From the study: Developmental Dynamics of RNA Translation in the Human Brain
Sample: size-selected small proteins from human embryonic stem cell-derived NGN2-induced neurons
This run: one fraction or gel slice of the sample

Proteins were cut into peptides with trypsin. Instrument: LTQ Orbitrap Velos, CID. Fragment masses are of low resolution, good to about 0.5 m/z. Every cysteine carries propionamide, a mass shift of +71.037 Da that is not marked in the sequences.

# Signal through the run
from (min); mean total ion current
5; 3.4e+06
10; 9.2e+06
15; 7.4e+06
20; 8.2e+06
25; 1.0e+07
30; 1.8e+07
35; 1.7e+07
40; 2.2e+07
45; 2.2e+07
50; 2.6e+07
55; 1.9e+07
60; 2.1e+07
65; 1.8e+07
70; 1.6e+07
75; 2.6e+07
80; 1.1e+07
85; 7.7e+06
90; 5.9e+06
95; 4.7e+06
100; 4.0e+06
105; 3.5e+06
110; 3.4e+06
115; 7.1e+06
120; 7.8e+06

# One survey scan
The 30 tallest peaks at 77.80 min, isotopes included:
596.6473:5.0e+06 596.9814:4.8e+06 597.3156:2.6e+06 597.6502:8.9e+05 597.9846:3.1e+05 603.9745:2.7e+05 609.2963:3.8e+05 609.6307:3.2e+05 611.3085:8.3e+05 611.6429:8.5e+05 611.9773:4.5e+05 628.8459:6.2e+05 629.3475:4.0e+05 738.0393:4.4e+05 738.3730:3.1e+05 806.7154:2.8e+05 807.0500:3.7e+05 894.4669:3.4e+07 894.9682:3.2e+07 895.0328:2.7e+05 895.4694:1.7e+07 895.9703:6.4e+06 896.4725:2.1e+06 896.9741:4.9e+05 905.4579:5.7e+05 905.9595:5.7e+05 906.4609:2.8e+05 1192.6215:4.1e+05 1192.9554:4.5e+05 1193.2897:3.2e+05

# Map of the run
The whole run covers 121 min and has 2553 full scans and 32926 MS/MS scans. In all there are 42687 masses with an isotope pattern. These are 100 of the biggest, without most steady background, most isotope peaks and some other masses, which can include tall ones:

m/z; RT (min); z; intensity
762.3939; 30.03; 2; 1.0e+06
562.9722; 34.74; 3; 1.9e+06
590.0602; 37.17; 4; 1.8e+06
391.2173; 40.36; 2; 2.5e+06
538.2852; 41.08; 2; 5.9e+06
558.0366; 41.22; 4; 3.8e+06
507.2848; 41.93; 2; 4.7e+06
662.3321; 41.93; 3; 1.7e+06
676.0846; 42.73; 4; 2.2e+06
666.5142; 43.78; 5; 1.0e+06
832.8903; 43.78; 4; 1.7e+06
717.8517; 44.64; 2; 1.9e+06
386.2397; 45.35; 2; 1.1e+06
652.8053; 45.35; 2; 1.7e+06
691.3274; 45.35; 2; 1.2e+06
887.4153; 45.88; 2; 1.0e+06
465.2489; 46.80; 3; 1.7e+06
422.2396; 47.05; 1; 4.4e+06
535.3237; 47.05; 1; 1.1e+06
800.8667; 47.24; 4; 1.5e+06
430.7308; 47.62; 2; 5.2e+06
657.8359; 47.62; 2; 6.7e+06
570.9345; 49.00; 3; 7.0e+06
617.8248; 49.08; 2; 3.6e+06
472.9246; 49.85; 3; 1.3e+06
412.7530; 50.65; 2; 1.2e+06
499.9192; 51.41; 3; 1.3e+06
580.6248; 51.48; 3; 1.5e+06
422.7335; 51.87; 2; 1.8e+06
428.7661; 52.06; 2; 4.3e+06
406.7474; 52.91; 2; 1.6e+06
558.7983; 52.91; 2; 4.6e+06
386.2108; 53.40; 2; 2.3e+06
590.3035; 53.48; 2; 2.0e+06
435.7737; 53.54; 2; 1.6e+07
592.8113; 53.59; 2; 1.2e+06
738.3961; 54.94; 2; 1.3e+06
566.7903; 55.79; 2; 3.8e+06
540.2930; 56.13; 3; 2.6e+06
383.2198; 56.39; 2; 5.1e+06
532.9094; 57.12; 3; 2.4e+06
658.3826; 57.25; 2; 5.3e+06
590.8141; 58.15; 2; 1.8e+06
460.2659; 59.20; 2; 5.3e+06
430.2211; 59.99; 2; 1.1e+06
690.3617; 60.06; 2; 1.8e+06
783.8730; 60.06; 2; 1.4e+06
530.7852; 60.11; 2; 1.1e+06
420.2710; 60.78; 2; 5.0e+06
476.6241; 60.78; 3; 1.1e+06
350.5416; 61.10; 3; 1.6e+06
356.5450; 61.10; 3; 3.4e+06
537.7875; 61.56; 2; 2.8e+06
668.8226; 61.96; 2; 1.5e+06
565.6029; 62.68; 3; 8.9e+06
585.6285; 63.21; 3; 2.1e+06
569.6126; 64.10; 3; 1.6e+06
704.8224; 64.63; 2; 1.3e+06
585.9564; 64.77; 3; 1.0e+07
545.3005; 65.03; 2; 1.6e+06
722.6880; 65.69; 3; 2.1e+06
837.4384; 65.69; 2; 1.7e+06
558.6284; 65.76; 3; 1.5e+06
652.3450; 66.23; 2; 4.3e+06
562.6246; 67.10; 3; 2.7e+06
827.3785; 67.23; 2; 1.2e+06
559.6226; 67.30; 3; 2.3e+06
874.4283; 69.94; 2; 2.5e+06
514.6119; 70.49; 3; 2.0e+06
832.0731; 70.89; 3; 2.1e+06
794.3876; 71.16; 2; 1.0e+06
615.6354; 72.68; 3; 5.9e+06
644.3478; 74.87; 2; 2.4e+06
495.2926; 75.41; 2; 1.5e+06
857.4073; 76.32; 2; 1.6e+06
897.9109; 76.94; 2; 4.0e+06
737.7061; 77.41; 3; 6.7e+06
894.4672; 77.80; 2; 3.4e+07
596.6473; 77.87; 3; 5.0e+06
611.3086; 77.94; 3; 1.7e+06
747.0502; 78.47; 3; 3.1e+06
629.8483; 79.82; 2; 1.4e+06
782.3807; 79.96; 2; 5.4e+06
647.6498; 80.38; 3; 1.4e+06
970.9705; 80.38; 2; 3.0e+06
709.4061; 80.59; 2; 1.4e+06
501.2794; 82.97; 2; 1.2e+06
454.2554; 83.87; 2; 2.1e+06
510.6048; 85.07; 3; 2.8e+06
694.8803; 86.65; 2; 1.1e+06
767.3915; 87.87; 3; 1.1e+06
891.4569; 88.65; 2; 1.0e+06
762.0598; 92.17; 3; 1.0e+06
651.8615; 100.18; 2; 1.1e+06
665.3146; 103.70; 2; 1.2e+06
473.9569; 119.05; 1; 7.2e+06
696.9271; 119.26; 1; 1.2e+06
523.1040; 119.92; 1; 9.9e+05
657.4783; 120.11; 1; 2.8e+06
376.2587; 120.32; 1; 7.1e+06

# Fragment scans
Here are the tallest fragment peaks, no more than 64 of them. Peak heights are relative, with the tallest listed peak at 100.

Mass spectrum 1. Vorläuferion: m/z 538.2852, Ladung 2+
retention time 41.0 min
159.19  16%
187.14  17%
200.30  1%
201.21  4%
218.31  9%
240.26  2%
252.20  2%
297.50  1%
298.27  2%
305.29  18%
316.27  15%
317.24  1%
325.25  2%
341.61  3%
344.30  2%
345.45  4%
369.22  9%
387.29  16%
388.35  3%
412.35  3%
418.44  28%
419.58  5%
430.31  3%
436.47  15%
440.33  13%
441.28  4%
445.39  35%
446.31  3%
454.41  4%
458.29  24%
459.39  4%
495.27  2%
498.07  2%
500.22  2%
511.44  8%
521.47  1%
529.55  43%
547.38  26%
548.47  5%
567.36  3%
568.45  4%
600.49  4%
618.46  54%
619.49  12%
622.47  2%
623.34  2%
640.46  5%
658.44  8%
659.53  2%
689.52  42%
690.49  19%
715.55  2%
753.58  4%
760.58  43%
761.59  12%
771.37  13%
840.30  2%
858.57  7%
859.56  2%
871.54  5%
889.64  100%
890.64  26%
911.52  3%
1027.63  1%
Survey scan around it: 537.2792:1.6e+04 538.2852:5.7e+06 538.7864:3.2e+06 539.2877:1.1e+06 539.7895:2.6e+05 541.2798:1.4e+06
Interpreted peaks: y2+ +AK at 218.31, y3+ +S at 305.29, y4+ +L at 418.44, y5+ +E at 547.38, y6+ +A at 618.46, y7+ +A at 689.52, y7++ at 345.45, y8+ +A at 760.58, y9+ +E at 889.64, y9++ at 445.39, b2+ +SV at 187.14, b3+ +E at 316.27, b4+ +A at 387.29, b5+ +A at 458.29, b7+ +AE at 658.44, b8+ +L at 771.37, b9+ +S at 858.57, y2-H2O+ at 200.30, y2-NH3+ at 201.21, y6-H2O+ at 600.49, y9-H2O+ at 871.54, y9-H2O++ at 436.47, b3-H2O+ at 298.27, b4-H2O+ at 369.22, b5-H2O+ at 440.33, b6-H2O+ at 511.44, b7-H2O+ at 640.46, b8-H2O+ at 753.58, b10-H2O+ at 911.52, a2+ at 159.19, a5+ at 430.31, p-H2O++ at 529.55, b4+ isotope at 388.35, y4+ isotope at 419.58, b5-H2O+ isotope at 441.28, b5+ isotope at 459.39, y5+ isotope at 548.47, y6+ isotope at 619.49, b7+ isotope at 659.53, y7+ isotope at 690.49, y8+ isotope at 761.59, b9+ isotope at 859.56, y9+ isotope at 890.64
Sequences that fit:
#1 SVEAAAELSAK [near certain, 99%]
Source protein: Parathymosin (PTMS, P20962)

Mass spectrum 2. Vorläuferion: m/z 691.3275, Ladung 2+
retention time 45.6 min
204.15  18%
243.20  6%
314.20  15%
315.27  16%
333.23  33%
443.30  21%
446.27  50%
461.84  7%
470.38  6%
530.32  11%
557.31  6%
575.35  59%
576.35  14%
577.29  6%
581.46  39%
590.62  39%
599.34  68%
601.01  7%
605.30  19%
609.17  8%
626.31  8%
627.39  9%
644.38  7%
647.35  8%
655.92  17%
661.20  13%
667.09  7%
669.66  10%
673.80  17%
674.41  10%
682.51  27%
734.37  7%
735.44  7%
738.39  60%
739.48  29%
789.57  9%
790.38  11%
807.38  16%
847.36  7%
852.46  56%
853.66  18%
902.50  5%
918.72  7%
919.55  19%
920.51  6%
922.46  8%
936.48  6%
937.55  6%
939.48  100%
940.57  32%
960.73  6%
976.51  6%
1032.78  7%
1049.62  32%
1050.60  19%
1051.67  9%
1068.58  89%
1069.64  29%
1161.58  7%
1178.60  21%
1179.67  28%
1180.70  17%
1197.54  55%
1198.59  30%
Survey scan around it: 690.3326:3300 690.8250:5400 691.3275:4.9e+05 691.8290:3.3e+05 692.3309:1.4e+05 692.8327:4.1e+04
Interpreted peaks: y2+ +GK at 204.15, y3+ +E at 333.23, y4+ +L at 446.27, y5+ +E at 575.35, y6+ +Y at 738.39, y7+ +N at 852.46, y8+ +S at 939.48, y8++ at 470.38, y9+ +E at 1068.58, y10+ +E at 1197.54, y10++ at 599.34, y11++ +L at 655.92, b3+ +ALE at 314.20, b4+ +E at 443.30, b5+ +S at 530.32, b6+ +N at 644.38, b7+ +Y at 807.38, b8+ +E at 936.48, b9+ +L at 1049.62, b10+ +E at 1178.60, y3-H2O+ at 315.27, y5-H2O+ at 557.31, y8-NH3+ at 922.46, b6-H2O+ at 626.31, b6-NH3+ at 627.39, b7-NH3+ at 790.38, b10-NH3+ at 1161.58, p-H2O++ at 682.51, y5+ isotope at 576.35, y6+ isotope at 739.48, y7+ isotope at 853.66, y8+ isotope at 940.57, b9+ isotope at 1050.60, y9+ isotope at 1069.64, y10+ isotope at 1198.59
Sequences that fit:
#1 ALEESNYELEGK [near certain, 99%]
Source protein: Keratin, type I cytoskeletal 10 (KRT10, P13645) (or a close relative), a common contaminant

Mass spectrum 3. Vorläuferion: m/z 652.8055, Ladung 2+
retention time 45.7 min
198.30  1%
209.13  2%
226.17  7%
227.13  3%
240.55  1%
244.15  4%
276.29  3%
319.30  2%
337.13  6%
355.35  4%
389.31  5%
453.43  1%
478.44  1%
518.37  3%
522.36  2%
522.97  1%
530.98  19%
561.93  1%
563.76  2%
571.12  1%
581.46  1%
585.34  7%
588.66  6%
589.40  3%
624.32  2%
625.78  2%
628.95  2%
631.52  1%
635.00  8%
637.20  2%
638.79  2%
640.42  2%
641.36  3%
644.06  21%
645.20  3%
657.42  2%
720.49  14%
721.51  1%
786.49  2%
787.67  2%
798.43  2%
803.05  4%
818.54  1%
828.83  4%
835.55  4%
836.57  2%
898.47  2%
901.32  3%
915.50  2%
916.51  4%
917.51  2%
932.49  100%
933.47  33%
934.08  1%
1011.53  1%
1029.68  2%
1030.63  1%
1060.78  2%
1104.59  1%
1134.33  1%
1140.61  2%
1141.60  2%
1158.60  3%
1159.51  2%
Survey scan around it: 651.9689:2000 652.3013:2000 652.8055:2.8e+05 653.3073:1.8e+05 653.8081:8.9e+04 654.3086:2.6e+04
Interpreted peaks: y2+ +EK at 276.29, y3+ +I at 389.31, y4+ +E at 518.37, y5+ +A at 589.40, y6+ +M at 720.49, y7+ +D at 835.55, y8+ +P at 932.49, y9++ +K at 530.98, b5+ at 585.34, b8+ +MAE at 916.51, b9+ +I at 1029.68, b3-H2O+ at 355.35, p-H2O++ at 644.06, y6+ isotope at 721.51, y7+ isotope at 836.57, b8+ isotope at 917.51, y8+ isotope at 933.47, b9+ isotope at 1030.63
Sequences that fit:
#1 [Acetyl]-SDKPDMAEIEK [near certain, 99%]
Source protein: Thymosin beta-4 (TMSB4X, P62328)

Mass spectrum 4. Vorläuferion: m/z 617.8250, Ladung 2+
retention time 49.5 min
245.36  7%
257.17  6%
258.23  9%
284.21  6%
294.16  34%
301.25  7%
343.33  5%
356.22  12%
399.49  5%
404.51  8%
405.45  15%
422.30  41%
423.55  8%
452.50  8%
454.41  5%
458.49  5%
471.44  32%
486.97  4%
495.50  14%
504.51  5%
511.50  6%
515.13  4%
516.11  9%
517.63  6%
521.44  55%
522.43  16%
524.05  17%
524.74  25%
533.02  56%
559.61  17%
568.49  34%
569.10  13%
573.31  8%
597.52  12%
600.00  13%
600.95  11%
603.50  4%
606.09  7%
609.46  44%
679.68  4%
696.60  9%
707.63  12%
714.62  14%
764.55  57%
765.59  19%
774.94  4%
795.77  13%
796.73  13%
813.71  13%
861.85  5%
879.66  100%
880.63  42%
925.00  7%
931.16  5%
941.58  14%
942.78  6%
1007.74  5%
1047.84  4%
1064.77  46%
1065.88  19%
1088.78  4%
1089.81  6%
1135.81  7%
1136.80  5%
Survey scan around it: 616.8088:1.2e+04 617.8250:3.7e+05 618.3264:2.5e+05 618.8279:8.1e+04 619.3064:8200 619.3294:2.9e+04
Interpreted peaks: y2+ +FK at 294.16, y3+ +Q at 422.30, y4+ +V at 521.44, y6+ +SV at 707.63, y7+ +G at 764.55, y8+ +D at 879.66, y9+ +Q at 1007.74, y10+ +G at 1064.77, y10++ at 533.02, y11+ +A at 1135.81, y11++ at 568.49, b4+ at 356.22, b5+ +D at 471.44, b8+ +GSV at 714.62, b9+ +V at 813.71, b10+ +Q at 941.58, b11+ +F at 1088.78, y3-H2O+ at 404.51, y3-NH3+ at 405.45, y5-NH3+ at 603.50, y9-H2O++ at 495.50, y10-H2O++ at 524.05, y11-H2O++ at 559.61, b5-NH3+ at 454.41, b6-NH3+ at 511.50, b7-H2O+ at 597.52, b8-H2O+ at 696.60, y4+ isotope at 522.43, y7+ isotope at 765.59, y8+ isotope at 880.63, y10+ isotope at 1065.88, y11+ isotope at 1136.80
Sequences that fit:
#1 VAGQDGSVVQFK [near certain, 99%]
Source protein: Small ubiquitin-related modifier 3 (SUMO3, P55854) (or a close relative)

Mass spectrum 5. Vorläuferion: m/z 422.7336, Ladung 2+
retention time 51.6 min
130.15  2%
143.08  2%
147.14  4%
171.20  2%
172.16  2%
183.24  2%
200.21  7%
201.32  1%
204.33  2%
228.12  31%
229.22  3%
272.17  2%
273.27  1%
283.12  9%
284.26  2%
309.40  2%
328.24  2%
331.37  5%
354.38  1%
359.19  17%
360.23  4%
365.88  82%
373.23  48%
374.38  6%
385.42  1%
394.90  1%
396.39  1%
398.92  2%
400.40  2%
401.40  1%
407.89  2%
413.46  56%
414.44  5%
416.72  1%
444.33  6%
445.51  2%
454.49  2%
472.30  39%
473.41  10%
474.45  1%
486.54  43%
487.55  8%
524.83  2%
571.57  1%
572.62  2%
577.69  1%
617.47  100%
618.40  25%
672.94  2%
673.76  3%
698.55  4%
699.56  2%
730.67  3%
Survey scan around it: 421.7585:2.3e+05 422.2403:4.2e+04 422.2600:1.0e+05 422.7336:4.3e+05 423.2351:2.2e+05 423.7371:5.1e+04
Interpreted peaks: y1+ +K at 147.14, y3+ +PE at 373.23, y4+ +L at 486.54, y5+ +M at 617.47, y5++ at 309.40, y6++ +I at 365.88, b3+ +GGI at 228.12, b4+ +M at 359.19, b5+ +L at 472.30, b7+ +PE at 698.55, a3+ at 200.21, a5+ at 444.33, p-H2O++ at 413.46, b4+ isotope at 360.23, y3+ isotope at 374.38, b5+ isotope at 473.41, y4+ isotope at 487.55, y5+ isotope at 618.40, b7+ isotope at 699.56
Sequences that fit:
#1 GGIMLPEK [near certain, 99%]
Source protein: 10 kDa heat shock protein, mitochondrial (HSPE1, P61604)

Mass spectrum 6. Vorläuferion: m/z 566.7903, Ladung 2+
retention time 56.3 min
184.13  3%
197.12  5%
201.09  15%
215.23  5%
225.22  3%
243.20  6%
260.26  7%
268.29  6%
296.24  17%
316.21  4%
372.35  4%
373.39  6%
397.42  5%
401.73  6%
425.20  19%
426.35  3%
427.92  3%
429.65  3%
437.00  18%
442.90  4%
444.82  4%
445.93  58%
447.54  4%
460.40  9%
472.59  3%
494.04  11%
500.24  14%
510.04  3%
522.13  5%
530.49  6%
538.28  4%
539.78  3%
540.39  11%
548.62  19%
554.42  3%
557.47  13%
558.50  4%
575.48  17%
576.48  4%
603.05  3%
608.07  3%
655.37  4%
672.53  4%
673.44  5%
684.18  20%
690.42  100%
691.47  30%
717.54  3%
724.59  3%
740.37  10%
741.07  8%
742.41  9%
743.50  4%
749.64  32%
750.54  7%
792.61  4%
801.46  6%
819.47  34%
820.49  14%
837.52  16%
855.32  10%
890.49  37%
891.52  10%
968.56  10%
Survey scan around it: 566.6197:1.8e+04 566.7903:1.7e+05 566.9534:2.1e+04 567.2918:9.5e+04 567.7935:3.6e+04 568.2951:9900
Interpreted peaks: y2+ +LK at 260.26, y3+ +I at 373.39, y4+ +S at 460.40, y5+ +D at 575.48, y6+ +D at 690.42, y7+ +E at 819.47, y8+ +A at 890.49, y8++ at 445.93, y7-H2O+ at 801.46, y8-H2O++ at 437.00, b2-H2O+ at 225.22, b3-H2O+ at 296.24, b4-H2O+ at 425.20, b6-H2O+ at 655.37, b7-H2O+ at 742.41, b8-H2O+ at 855.32, b9-H2O+ at 968.56, a2+ at 215.23, b4-H2O+ isotope at 426.35, y5+ isotope at 576.48, y6+ isotope at 691.47, b7-H2O+ isotope at 743.50, y7+ isotope at 820.49, y8+ isotope at 891.52
Sequences that fit:
#1 ELAEDDSILK [near certain, 99%]
Source protein: ATP synthase F(0) complex subunit e, mitochondrial (ATP5ME, P56385)

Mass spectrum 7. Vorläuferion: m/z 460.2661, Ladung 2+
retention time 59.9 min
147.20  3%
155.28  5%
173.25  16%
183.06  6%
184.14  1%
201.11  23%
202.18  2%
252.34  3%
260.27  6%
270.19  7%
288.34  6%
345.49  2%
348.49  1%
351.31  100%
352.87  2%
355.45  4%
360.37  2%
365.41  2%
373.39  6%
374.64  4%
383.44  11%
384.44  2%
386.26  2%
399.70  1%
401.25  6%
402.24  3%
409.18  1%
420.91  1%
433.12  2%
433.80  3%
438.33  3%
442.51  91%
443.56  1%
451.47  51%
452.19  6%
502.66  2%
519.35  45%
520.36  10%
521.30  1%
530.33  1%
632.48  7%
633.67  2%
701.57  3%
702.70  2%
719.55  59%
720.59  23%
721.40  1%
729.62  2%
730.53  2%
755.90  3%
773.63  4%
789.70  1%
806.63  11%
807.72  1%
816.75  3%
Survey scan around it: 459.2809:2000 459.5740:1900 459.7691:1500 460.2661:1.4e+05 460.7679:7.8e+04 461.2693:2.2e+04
Interpreted peaks: y1+ +K at 147.20, y4+ +PFQ at 519.35, y5+ +L at 632.48, y6+ +S at 719.55, y6++ at 360.37, y7+ +S at 806.63, b2+ +LS at 201.11, b3+ +S at 288.34, b4+ +L at 401.25, b7+ +PFQ at 773.63, y6-H2O+ at 701.57, y6-H2O++ at 351.31, b3-H2O+ at 270.19, b4-H2O+ at 383.44, a2+ at 173.25, a4+ at 373.39, p-H2O++ at 451.47, b4-H2O+ isotope at 384.44, y4+ isotope at 520.36, y5+ isotope at 633.67, y6-H2O+ isotope at 702.70, y6+ isotope at 720.59, y7+ isotope at 807.72
Sequences that fit:
#1 LSSLPFQK [near certain, 99%]
Source protein: Nuclear transport factor 2 (NUTF2, P61970)

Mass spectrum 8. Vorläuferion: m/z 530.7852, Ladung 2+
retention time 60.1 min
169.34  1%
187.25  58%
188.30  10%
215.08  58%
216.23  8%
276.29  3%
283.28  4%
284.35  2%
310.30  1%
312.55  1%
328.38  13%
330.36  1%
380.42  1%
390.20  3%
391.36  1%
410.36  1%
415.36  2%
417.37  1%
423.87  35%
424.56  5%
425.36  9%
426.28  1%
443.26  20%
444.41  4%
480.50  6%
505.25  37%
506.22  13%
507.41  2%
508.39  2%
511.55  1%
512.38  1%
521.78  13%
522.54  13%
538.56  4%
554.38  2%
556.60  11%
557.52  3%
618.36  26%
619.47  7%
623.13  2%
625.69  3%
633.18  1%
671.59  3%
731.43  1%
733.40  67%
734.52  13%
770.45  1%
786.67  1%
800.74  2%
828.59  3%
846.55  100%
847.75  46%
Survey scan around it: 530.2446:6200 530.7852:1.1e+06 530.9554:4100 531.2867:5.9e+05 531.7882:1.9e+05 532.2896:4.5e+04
Interpreted peaks: y2+ +TR at 276.29, y3+ +N at 390.20, y4+ +D at 505.25, y5+ +I at 618.36, y6+ +D at 733.40, y7+ +L at 846.55, y7++ at 423.87, y8++ +L at 480.50, b2+ +TL at 215.08, b3+ +L at 328.38, b4+ +D at 443.26, b5+ +I at 556.60, b6+ +D at 671.59, y7-H2O+ at 828.59, b4-H2O+ at 425.36, b5-H2O+ at 538.56, a2+ at 187.25, p-H2O++ at 521.78, y3+ isotope at 391.36, b4-H2O+ isotope at 426.28, b4+ isotope at 444.41, y4+ isotope at 506.22, b5+ isotope at 557.52, y5+ isotope at 619.47, y6+ isotope at 734.52, y7+ isotope at 847.75
Sequences that fit:
#1 TLLDIDNTR [near certain, 99%]
Source protein: Keratin, type I cytoskeletal 9 (KRT9, P35527) (or a close relative), a common contaminant

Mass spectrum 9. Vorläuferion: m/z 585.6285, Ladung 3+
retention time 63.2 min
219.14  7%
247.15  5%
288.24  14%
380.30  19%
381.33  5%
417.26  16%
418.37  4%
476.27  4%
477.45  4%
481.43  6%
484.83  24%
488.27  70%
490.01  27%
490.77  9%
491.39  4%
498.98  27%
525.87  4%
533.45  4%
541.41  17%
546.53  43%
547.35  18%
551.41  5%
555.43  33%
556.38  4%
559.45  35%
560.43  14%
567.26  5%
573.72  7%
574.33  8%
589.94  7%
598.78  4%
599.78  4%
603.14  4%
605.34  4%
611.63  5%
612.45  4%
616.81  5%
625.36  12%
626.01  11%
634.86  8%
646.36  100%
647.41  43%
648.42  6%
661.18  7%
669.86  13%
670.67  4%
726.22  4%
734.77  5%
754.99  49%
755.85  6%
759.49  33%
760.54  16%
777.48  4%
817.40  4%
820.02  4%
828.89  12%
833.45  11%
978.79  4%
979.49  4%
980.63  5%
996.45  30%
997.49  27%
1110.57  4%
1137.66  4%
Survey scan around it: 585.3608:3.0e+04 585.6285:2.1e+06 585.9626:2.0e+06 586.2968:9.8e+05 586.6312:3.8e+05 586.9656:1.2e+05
Interpreted peaks: y2+ +LR at 288.24, y3+ +E at 417.26, y4+ +A at 488.27, y5+ +A at 559.45, y6+ +S at 646.36, y7+ +I at 759.49, y7++ at 380.30, y9+ +GY at 979.49, y14++ at 754.99, y15++ +F at 828.89, b2+ +VF at 247.15, b5+ +DKD at 605.34, b8+ +GNG at 833.45, b9+ +Y at 996.45, b9++ at 498.98, b10++ +I at 555.43, b11++ +S at 598.78, b13++ +AA at 669.86, y5-H2O+ at 541.41, b12-H2O++ at 625.36, a2+ at 219.14, y3+ isotope at 418.37, y5+ isotope at 560.43, y6+ isotope at 647.41, y7+ isotope at 760.54
Sequences that fit:
#1 VFDKDGNGYISAAELR [near certain, 99%]
Source protein: Calmodulin-1 (CALM1, P0DP23)

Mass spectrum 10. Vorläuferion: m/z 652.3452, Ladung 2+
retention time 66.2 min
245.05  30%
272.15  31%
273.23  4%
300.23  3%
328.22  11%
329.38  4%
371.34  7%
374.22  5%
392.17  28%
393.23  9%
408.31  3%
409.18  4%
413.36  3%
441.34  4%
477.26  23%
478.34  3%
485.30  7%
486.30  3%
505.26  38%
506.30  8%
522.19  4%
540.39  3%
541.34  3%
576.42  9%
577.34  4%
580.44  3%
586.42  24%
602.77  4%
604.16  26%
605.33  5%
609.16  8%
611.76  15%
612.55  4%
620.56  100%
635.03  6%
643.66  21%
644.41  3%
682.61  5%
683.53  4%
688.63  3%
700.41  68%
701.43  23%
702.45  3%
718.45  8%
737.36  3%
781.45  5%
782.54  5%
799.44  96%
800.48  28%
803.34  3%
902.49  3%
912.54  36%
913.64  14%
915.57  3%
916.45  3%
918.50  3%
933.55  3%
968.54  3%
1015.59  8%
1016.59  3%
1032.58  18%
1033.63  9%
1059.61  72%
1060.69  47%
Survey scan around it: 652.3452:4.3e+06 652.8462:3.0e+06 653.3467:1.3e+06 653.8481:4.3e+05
Interpreted peaks: y2+ +PR at 272.15, y3+ +V at 371.34, y4+ +N at 485.30, y5+ +T at 586.42, y6+ +N at 700.41, y7+ +V at 799.44, y8+ +I at 912.54, y9+ +F at 1059.61, b2+ +PM[Oxidation] at 245.05, b3+ +F at 392.17, b4+ +I at 505.26, b6+ +VN at 718.45, b8+ +TN at 933.55, b9+ +V at 1032.58, y7-H2O+ at 781.45, b3-H2O+ at 374.22, b8-NH3+ at 916.45, b9-NH3+ at 1015.59, a4+ at 477.26, y10++ or b5+ at 604.16, p-H2O++ at 643.66, b3+ isotope at 393.23, b4+ isotope at 506.30, y6+ isotope at 701.43, y7+ isotope at 800.48, y8+ isotope at 913.64, b9-NH3+ isotope at 1016.59, b9+ isotope at 1033.63, y9+ isotope at 1060.69
Sequences that fit:
#1 PM[Oxidation]FIVNTNVPR [near certain, 99%]
Source protein: Macrophage migration inhibitory factor (MIF, P14174)

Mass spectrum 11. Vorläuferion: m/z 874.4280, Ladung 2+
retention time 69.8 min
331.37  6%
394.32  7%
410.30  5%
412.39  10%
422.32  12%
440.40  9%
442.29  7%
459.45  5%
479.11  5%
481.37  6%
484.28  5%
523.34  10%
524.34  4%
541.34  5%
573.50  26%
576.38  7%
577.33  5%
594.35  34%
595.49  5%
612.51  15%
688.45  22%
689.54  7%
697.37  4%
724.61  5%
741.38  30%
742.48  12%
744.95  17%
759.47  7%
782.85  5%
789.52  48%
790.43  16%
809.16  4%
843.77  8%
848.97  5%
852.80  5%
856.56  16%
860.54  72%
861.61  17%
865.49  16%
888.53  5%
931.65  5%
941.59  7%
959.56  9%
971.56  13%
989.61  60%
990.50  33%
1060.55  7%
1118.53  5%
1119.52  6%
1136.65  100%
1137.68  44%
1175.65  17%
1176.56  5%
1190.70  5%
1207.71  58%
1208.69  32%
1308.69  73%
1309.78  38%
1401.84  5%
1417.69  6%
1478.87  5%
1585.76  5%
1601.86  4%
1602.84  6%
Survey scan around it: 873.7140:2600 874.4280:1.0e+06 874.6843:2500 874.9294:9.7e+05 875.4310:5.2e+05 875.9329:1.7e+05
Interpreted peaks: y3+ +AIK at 331.37, y4+ +Q at 459.45, y5+ +N at 573.50, y6+ +D at 688.45, y7+ +T at 789.52, y8+ +A at 860.54, y9+ +E at 989.61, y10+ +F at 1136.65, y11+ +A at 1207.71, y12+ +T at 1308.69, y14+ +GL at 1478.87, b5+ at 440.40, b6+ +T at 541.34, b7+ +A at 612.51, b8+ +F at 759.47, b9+ +E at 888.53, b10+ +A at 959.56, b11+ +T at 1060.55, b12+ +D at 1175.65, b14+ +NQ at 1417.69, b16+ +AI at 1601.86, y4-NH3+ at 442.29, y9-H2O+ at 971.56, y11-NH3+ at 1190.70, b5-H2O+ at 422.32, b6-H2O+ at 523.34, b7-H2O+ at 594.35, b8-H2O+ at 741.38, b10-H2O+ at 941.59, a5+ at 412.39, a10+ at 931.65, p-H2O++ at 865.49, b7-H2O+ isotope at 595.49, y6+ isotope at 689.54, b8-H2O+ isotope at 742.48, y7+ isotope at 790.43, y8+ isotope at 861.61, y9+ isotope at 990.50, y10+ isotope at 1137.68, b12+ isotope at 1176.56, y11+ isotope at 1208.69, y12+ isotope at 1309.78
Sequences that fit:
#1 GPDGLTAFEATDNQAIK [near certain, 99%]
Source protein: Myotrophin (MTPN, P58546)

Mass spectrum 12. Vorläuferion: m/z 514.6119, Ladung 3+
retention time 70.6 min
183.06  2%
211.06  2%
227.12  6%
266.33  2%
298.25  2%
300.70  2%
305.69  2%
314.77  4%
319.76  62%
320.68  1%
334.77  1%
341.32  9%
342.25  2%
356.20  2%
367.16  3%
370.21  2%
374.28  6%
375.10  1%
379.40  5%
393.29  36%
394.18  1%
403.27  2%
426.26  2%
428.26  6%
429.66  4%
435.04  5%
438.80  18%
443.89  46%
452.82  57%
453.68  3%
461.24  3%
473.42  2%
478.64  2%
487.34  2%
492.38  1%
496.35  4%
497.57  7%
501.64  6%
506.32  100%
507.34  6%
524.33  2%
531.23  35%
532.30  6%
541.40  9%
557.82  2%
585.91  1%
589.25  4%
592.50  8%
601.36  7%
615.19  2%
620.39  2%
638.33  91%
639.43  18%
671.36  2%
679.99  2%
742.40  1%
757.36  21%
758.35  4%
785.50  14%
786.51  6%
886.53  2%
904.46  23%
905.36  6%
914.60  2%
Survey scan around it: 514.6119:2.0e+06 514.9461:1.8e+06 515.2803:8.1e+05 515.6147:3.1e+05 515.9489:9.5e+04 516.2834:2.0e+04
Interpreted peaks: y3+ +PPK at 341.32, y4+ +S at 428.26, y5+ +L at 541.40, y6+ +P at 638.33, y6++ at 319.76, y7+ +F at 785.50, y7++ at 393.29, y8+ +E at 914.60, y9++ +P at 506.32, b5+ at 531.23, b6++ +P at 314.77, b7+ +E at 757.36, b7++ at 379.40, b8+ +F at 904.46, b8++ at 452.82, b10++ +PL at 557.82, b11++ +S at 601.36, y2-NH3+ at 227.12, y5-NH3+ at 524.33, b8-H2O++ at 443.89, b11-H2O++ at 592.50, b5+ isotope at 532.30, y6+ isotope at 639.43, b7+ isotope at 758.35, y7+ isotope at 786.51, b8+ isotope at 905.36
Sequences that fit:
#1 SKESVPEFPLSPPK [near certain, 99%]
Source protein: Stathmin (STMN1, P16949)

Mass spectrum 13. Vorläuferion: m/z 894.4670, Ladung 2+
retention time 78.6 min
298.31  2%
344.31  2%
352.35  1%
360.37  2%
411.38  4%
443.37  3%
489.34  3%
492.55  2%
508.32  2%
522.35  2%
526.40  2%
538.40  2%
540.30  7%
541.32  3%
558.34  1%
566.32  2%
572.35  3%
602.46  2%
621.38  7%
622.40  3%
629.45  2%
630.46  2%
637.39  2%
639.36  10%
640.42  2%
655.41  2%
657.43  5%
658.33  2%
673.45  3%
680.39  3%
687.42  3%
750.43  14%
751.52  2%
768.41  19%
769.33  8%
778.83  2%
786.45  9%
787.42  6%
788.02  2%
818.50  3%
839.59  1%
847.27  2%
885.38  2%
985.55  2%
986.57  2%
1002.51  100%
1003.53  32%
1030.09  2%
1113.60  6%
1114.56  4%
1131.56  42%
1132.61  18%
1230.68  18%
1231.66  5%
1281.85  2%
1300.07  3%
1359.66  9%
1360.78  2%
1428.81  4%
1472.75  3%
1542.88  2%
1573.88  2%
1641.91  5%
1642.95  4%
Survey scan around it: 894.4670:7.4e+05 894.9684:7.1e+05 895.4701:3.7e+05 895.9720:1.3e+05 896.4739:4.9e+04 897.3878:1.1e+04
Interpreted peaks: y4+ at 489.34, y7+ +DTI at 818.50, y9+ +PS at 1002.51, y10+ +E at 1131.56, y11+ +V at 1230.68, y12+ +E at 1359.66, y12++ at 680.39, y13+ +L at 1472.75, b5+ at 558.34, b6+ +V at 657.43, b7+ +E at 786.45, b13+ at 1428.81, b15+ +NV at 1641.91, y9-NH3+ at 985.55, y10-H2O+ at 1113.60, b4-H2O+ at 411.38, b5-H2O+ at 540.30, b6-H2O+ at 639.36, b7-H2O+ at 768.41, b6-H2O+ isotope at 640.42, b6+ isotope at 658.33, b7-H2O+ isotope at 769.33, y9-NH3+ isotope at 986.57, y9+ isotope at 1003.53, y10+ isotope at 1132.61, y11+ isotope at 1231.66, y12+ isotope at 1360.78, b15+ isotope at 1642.95
Sequences that fit:
#1 TITLEVEPSDTIENVK [near certain, 99%]
Source protein: Ubiquitin-ribosomal protein eL40 fusion protein (UBA52, P62987) (or a close relative)

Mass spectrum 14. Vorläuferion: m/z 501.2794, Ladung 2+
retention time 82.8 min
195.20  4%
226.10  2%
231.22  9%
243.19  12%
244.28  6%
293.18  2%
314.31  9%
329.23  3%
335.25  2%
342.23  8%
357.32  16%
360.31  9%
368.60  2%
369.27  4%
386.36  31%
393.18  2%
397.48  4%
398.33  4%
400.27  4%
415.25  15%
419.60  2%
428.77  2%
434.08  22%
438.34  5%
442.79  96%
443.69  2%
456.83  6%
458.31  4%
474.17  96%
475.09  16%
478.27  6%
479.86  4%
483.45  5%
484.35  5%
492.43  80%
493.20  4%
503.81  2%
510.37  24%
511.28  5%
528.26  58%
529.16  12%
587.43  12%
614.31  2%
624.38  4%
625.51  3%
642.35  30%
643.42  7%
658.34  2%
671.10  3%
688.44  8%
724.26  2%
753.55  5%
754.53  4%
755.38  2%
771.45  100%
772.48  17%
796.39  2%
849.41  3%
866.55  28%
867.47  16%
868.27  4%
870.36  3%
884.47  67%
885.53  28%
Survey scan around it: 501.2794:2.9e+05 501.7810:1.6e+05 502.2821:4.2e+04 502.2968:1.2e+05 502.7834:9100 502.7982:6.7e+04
Interpreted peaks: y2+ +LV at 231.22, y3+ +E at 360.31, y4+ +N at 474.17, y5+ +I at 587.43, y6+ +T at 688.44, b2+ +LE at 243.19, b3+ +A at 314.31, b4+ +T at 415.25, b5+ +I at 528.26, b6+ +N at 642.35, b7+ +E at 771.45, b8+ +L at 884.47, y3-H2O+ at 342.23, b5-H2O+ at 510.37, b6-H2O+ at 624.38, b8-H2O+ at 866.55, p-H2O++ at 492.43, y4+ isotope at 475.09, b5-H2O+ isotope at 511.28, b5+ isotope at 529.16, b6+ isotope at 643.42, b7+ isotope at 772.48, b8+ isotope at 885.53
Sequences that fit:
#1 LEATINELV [near certain, 99%]
Source protein: Thioredoxin (TXN, P10599)

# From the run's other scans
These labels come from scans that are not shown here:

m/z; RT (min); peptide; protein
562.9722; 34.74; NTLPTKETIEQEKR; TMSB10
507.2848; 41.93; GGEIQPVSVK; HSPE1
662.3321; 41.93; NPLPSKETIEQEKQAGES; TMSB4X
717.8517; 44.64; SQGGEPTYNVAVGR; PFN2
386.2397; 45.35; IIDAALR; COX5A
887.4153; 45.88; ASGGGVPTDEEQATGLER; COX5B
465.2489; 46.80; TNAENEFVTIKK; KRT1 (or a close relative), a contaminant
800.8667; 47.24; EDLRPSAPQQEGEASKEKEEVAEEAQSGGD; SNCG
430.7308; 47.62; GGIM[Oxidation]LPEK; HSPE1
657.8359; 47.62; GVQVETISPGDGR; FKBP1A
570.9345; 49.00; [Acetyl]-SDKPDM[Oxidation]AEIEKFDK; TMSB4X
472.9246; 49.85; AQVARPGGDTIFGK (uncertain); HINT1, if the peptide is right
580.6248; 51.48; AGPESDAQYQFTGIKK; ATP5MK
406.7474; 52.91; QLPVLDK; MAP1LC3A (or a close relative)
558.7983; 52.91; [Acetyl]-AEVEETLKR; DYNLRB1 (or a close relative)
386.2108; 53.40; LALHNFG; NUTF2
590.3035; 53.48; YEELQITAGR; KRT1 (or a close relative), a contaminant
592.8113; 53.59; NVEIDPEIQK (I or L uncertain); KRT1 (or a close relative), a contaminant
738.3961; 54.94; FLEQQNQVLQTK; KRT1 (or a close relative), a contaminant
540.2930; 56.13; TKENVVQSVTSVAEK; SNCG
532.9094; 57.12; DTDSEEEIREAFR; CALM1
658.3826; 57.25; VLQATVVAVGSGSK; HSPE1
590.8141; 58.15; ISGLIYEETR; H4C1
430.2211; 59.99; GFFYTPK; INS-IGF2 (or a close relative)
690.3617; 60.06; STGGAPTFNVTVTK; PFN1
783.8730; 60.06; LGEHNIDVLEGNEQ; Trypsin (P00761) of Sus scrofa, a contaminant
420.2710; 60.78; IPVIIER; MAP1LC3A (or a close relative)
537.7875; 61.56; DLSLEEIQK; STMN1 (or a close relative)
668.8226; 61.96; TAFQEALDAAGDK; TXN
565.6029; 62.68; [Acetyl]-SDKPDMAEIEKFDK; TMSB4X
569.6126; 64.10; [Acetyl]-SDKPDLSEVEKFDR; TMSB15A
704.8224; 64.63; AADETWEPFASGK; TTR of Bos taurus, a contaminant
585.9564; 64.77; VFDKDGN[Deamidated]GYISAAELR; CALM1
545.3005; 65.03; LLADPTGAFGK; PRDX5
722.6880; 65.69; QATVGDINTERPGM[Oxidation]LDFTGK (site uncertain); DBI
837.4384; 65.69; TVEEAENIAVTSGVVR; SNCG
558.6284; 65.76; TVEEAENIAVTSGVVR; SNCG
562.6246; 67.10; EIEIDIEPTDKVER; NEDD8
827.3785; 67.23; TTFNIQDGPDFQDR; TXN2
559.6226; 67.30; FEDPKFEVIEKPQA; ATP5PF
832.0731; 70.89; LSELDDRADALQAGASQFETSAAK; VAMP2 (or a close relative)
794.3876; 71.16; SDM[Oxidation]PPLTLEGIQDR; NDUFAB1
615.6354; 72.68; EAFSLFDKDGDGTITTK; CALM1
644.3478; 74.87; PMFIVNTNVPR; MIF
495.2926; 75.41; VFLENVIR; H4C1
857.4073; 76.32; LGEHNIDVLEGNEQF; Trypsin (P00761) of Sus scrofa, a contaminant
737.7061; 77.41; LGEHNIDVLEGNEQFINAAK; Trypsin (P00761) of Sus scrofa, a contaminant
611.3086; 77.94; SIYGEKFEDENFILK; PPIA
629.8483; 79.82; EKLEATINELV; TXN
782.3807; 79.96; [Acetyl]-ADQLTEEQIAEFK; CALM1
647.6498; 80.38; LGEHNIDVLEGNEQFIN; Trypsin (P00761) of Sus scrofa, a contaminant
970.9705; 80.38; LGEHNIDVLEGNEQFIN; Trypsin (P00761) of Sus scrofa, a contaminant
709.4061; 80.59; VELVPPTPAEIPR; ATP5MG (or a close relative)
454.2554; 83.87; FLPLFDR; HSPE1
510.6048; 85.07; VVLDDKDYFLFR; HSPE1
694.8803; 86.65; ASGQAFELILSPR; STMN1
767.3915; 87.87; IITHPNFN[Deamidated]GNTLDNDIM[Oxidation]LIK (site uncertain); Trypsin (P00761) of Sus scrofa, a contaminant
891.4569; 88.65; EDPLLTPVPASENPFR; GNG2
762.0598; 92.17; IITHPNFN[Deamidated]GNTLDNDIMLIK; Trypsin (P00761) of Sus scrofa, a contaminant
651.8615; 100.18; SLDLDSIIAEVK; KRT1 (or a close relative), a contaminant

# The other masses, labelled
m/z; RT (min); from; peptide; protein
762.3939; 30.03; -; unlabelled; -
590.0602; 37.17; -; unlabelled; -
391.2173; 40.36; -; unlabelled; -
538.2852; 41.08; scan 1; SVEAAAELSAK; PTMS
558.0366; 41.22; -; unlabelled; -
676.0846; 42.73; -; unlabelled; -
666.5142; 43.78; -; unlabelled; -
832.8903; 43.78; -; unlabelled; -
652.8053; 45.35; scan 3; [Acetyl]-SDKPDMAEIEK; TMSB4X
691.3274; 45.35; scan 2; ALEESNYELEGK; KRT10 (or a close relative), a contaminant
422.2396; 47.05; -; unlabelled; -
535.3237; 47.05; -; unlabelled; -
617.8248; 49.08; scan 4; VAGQDGSVVQFK; SUMO3 (or a close relative)
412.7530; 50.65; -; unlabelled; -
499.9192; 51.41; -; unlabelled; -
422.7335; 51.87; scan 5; GGIMLPEK; HSPE1
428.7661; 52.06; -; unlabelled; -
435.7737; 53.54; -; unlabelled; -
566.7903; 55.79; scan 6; ELAEDDSILK; ATP5ME
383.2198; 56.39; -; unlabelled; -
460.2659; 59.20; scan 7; LSSLPFQK; NUTF2
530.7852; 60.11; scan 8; TLLDIDNTR; KRT9 (or a close relative), a contaminant
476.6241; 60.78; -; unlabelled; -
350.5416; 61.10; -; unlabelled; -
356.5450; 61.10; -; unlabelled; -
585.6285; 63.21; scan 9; VFDKDGNGYISAAELR; CALM1
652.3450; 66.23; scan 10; PM[Oxidation]FIVNTNVPR; MIF
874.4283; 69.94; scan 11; GPDGLTAFEATDNQAIK; MTPN
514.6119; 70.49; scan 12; SKESVPEFPLSPPK; STMN1
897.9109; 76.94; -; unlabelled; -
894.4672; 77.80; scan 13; TITLEVEPSDTIENVK; UBA52 (or a close relative)
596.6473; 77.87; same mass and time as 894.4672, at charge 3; TITLEVEPSDTIENVK; UBA52 (or a close relative)
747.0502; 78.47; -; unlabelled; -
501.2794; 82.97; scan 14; LEATINELV; TXN
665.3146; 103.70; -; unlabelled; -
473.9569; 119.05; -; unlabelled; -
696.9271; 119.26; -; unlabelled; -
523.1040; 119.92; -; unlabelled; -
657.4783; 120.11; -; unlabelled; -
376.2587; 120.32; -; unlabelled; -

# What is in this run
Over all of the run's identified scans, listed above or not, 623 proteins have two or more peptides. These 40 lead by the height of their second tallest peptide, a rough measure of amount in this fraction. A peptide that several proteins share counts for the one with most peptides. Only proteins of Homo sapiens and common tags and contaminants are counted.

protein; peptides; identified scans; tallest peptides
Ubiquitin-ribosomal protein eL40 fusion protein (UBA52, P62987) (or a close relative); 26; 258; 3.4e+07 2.2e+07 8.2e+06
Trypsin (P00761, Sus scrofa), a common contaminant; 30; 161; 1.4e+07 6.7e+06 6.4e+06
Calmodulin-1 (CALM1, P0DP23); 38; 268; 1.0e+07 5.9e+06 5.4e+06
10 kDa heat shock protein, mitochondrial (HSPE1, P61604); 22; 180; 1.6e+07 5.3e+06 5.2e+06
Thymosin beta-4 (TMSB4X, P62328); 14; 217; 8.9e+06 2.9e+06 2.2e+06
Dynein light chain roadblock-type 1 (DYNLRB1, Q9NP97); 18; 63; 4.6e+06 2.4e+06 2.8e+05
Nuclear transport factor 2 (NUTF2, P61970); 20; 64; 5.3e+06 2.3e+06 8.6e+05
Stathmin (STMN1, P16949); 19; 122; 2.8e+06 2.0e+06 1.1e+06
Thymosin beta-10 (TMSB10, P63313); 10; 97; 8.0e+06 1.9e+06 9.4e+05
Keratin, type II cytoskeletal 1 (KRT1, P04264), a common contaminant; 44; 240; 2.0e+06 1.7e+06 1.3e+06
Gamma-synuclein (SNCG, O76070); 27; 167; 2.6e+06 1.7e+06 1.5e+06
Microtubule-associated protein 1 light chain 3 alpha (MAP1LC3A, Q9H492); 9; 43; 5.0e+06 1.6e+06 6.9e+05
Histone H4 (H4C1, P62805); 10; 68; 1.8e+06 1.5e+06 1.2e+06
Thioredoxin (TXN, P10599); 12; 86; 1.5e+06 1.4e+06 1.2e+06
Large ribosomal subunit protein P2 (RPLP2, P05387); 21; 53; 1.9e+06 9.8e+05 6.9e+05
ATP synthase F(0) complex subunit g, mitochondrial (ATP5MG, O75964); 11; 34; 1.4e+06 9.8e+05 4.4e+05
Prefoldin subunit 1 (PFDN1, O60925); 9; 32; 9.9e+05 9.3e+05 1.9e+05
Cytochrome c oxidase subunit 5A, mitochondrial (COX5A, P20674); 29; 83; 1.1e+06 9.2e+05 8.5e+05
Macrophage migration inhibitory factor (MIF, P14174); 18; 99; 4.3e+06 9.1e+05 4.8e+05
Peptidyl-prolyl cis-trans isomerase FKBP1A (FKBP1A, P62942); 21; 89; 6.7e+06 9.0e+05 3.3e+05
Tubulin-specific chaperone A (TBCA, O75347); 15; 66; 2.1e+06 8.4e+05 5.6e+05
Guanine nucleotide-binding protein G(I)/G(S)/G(O) subunit gamma-2 (GNG2, P59768); 15; 105; 1.0e+06 8.3e+05 4.6e+05
Keratin, type I cytoskeletal 10 (KRT10, P13645), a common contaminant; 49; 141; 1.2e+06 8.0e+05 4.0e+05
ATP synthase F(1) complex subunit delta, mitochondrial (ATP5F1D, P30049); 13; 33; 9.0e+05 7.8e+05 5.3e+04
ATP synthase F(0) complex subunit e, mitochondrial (ATP5ME, P56385); 7; 38; 3.8e+06 7.7e+05 2.3e+05
SH3 domain-binding glutamic acid-rich-like protein 3 (SH3BGRL3, Q9H299); 12; 98; 2.3e+06 7.4e+05 3.8e+05
Actin, cytoplasmic 2 (ACTG1, P63261); 25; 120; 8.6e+05 7.3e+05 5.5e+05
Vesicle-associated membrane protein 2 (VAMP2, P63027); 28; 91; 2.1e+06 7.2e+05 7.0e+05
Acyl-CoA-binding protein (DBI, P07108); 14; 61; 2.1e+06 6.9e+05 6.7e+05
Single-stranded DNA-binding protein, mitochondrial (SSBP1, Q04837); 14; 44; 7.0e+05 6.6e+05 3.3e+05
ATP synthase F(0) complex subunit k, mitochondrial (ATP5MK, Q96IX5); 6; 16; 1.5e+06 6.6e+05 8.5e+04
Profilin-1 (PFN1, P07737); 17; 48; 1.8e+06 6.4e+05 5.6e+05
Thioredoxin domain-containing protein 17 (TXNDC17, Q9BRA2); 7; 19; 7.6e+05 6.3e+05 2.3e+05
Cytochrome c oxidase subunit 6C (COX6C, P09669); 9; 29; 8.9e+05 6.2e+05 1.8e+05
ATP synthase peripheral stalk subunit F6, mitochondrial (ATP5PF, P18859); 18; 71; 2.3e+06 5.8e+05 5.4e+05
Alpha-internexin (INA, Q16352); 22; 63; 6.8e+05 5.7e+05 3.2e+05
Dynein light chain 2, cytoplasmic (DYNLL2, Q96FJ2); 7; 39; 7.1e+05 5.7e+05 3.5e+05
Cytochrome b-c1 complex subunit 7 (UQCRB, P14927); 13; 35; 6.7e+05 5.7e+05 4.3e+05
Myosin light polypeptide 6 (MYL6, P60660); 11; 37; 9.0e+05 5.6e+05 3.5e+05
Peroxiredoxin-5, mitochondrial (PRDX5, P30044); 21; 44; 1.6e+06 5.5e+05 4.5e+05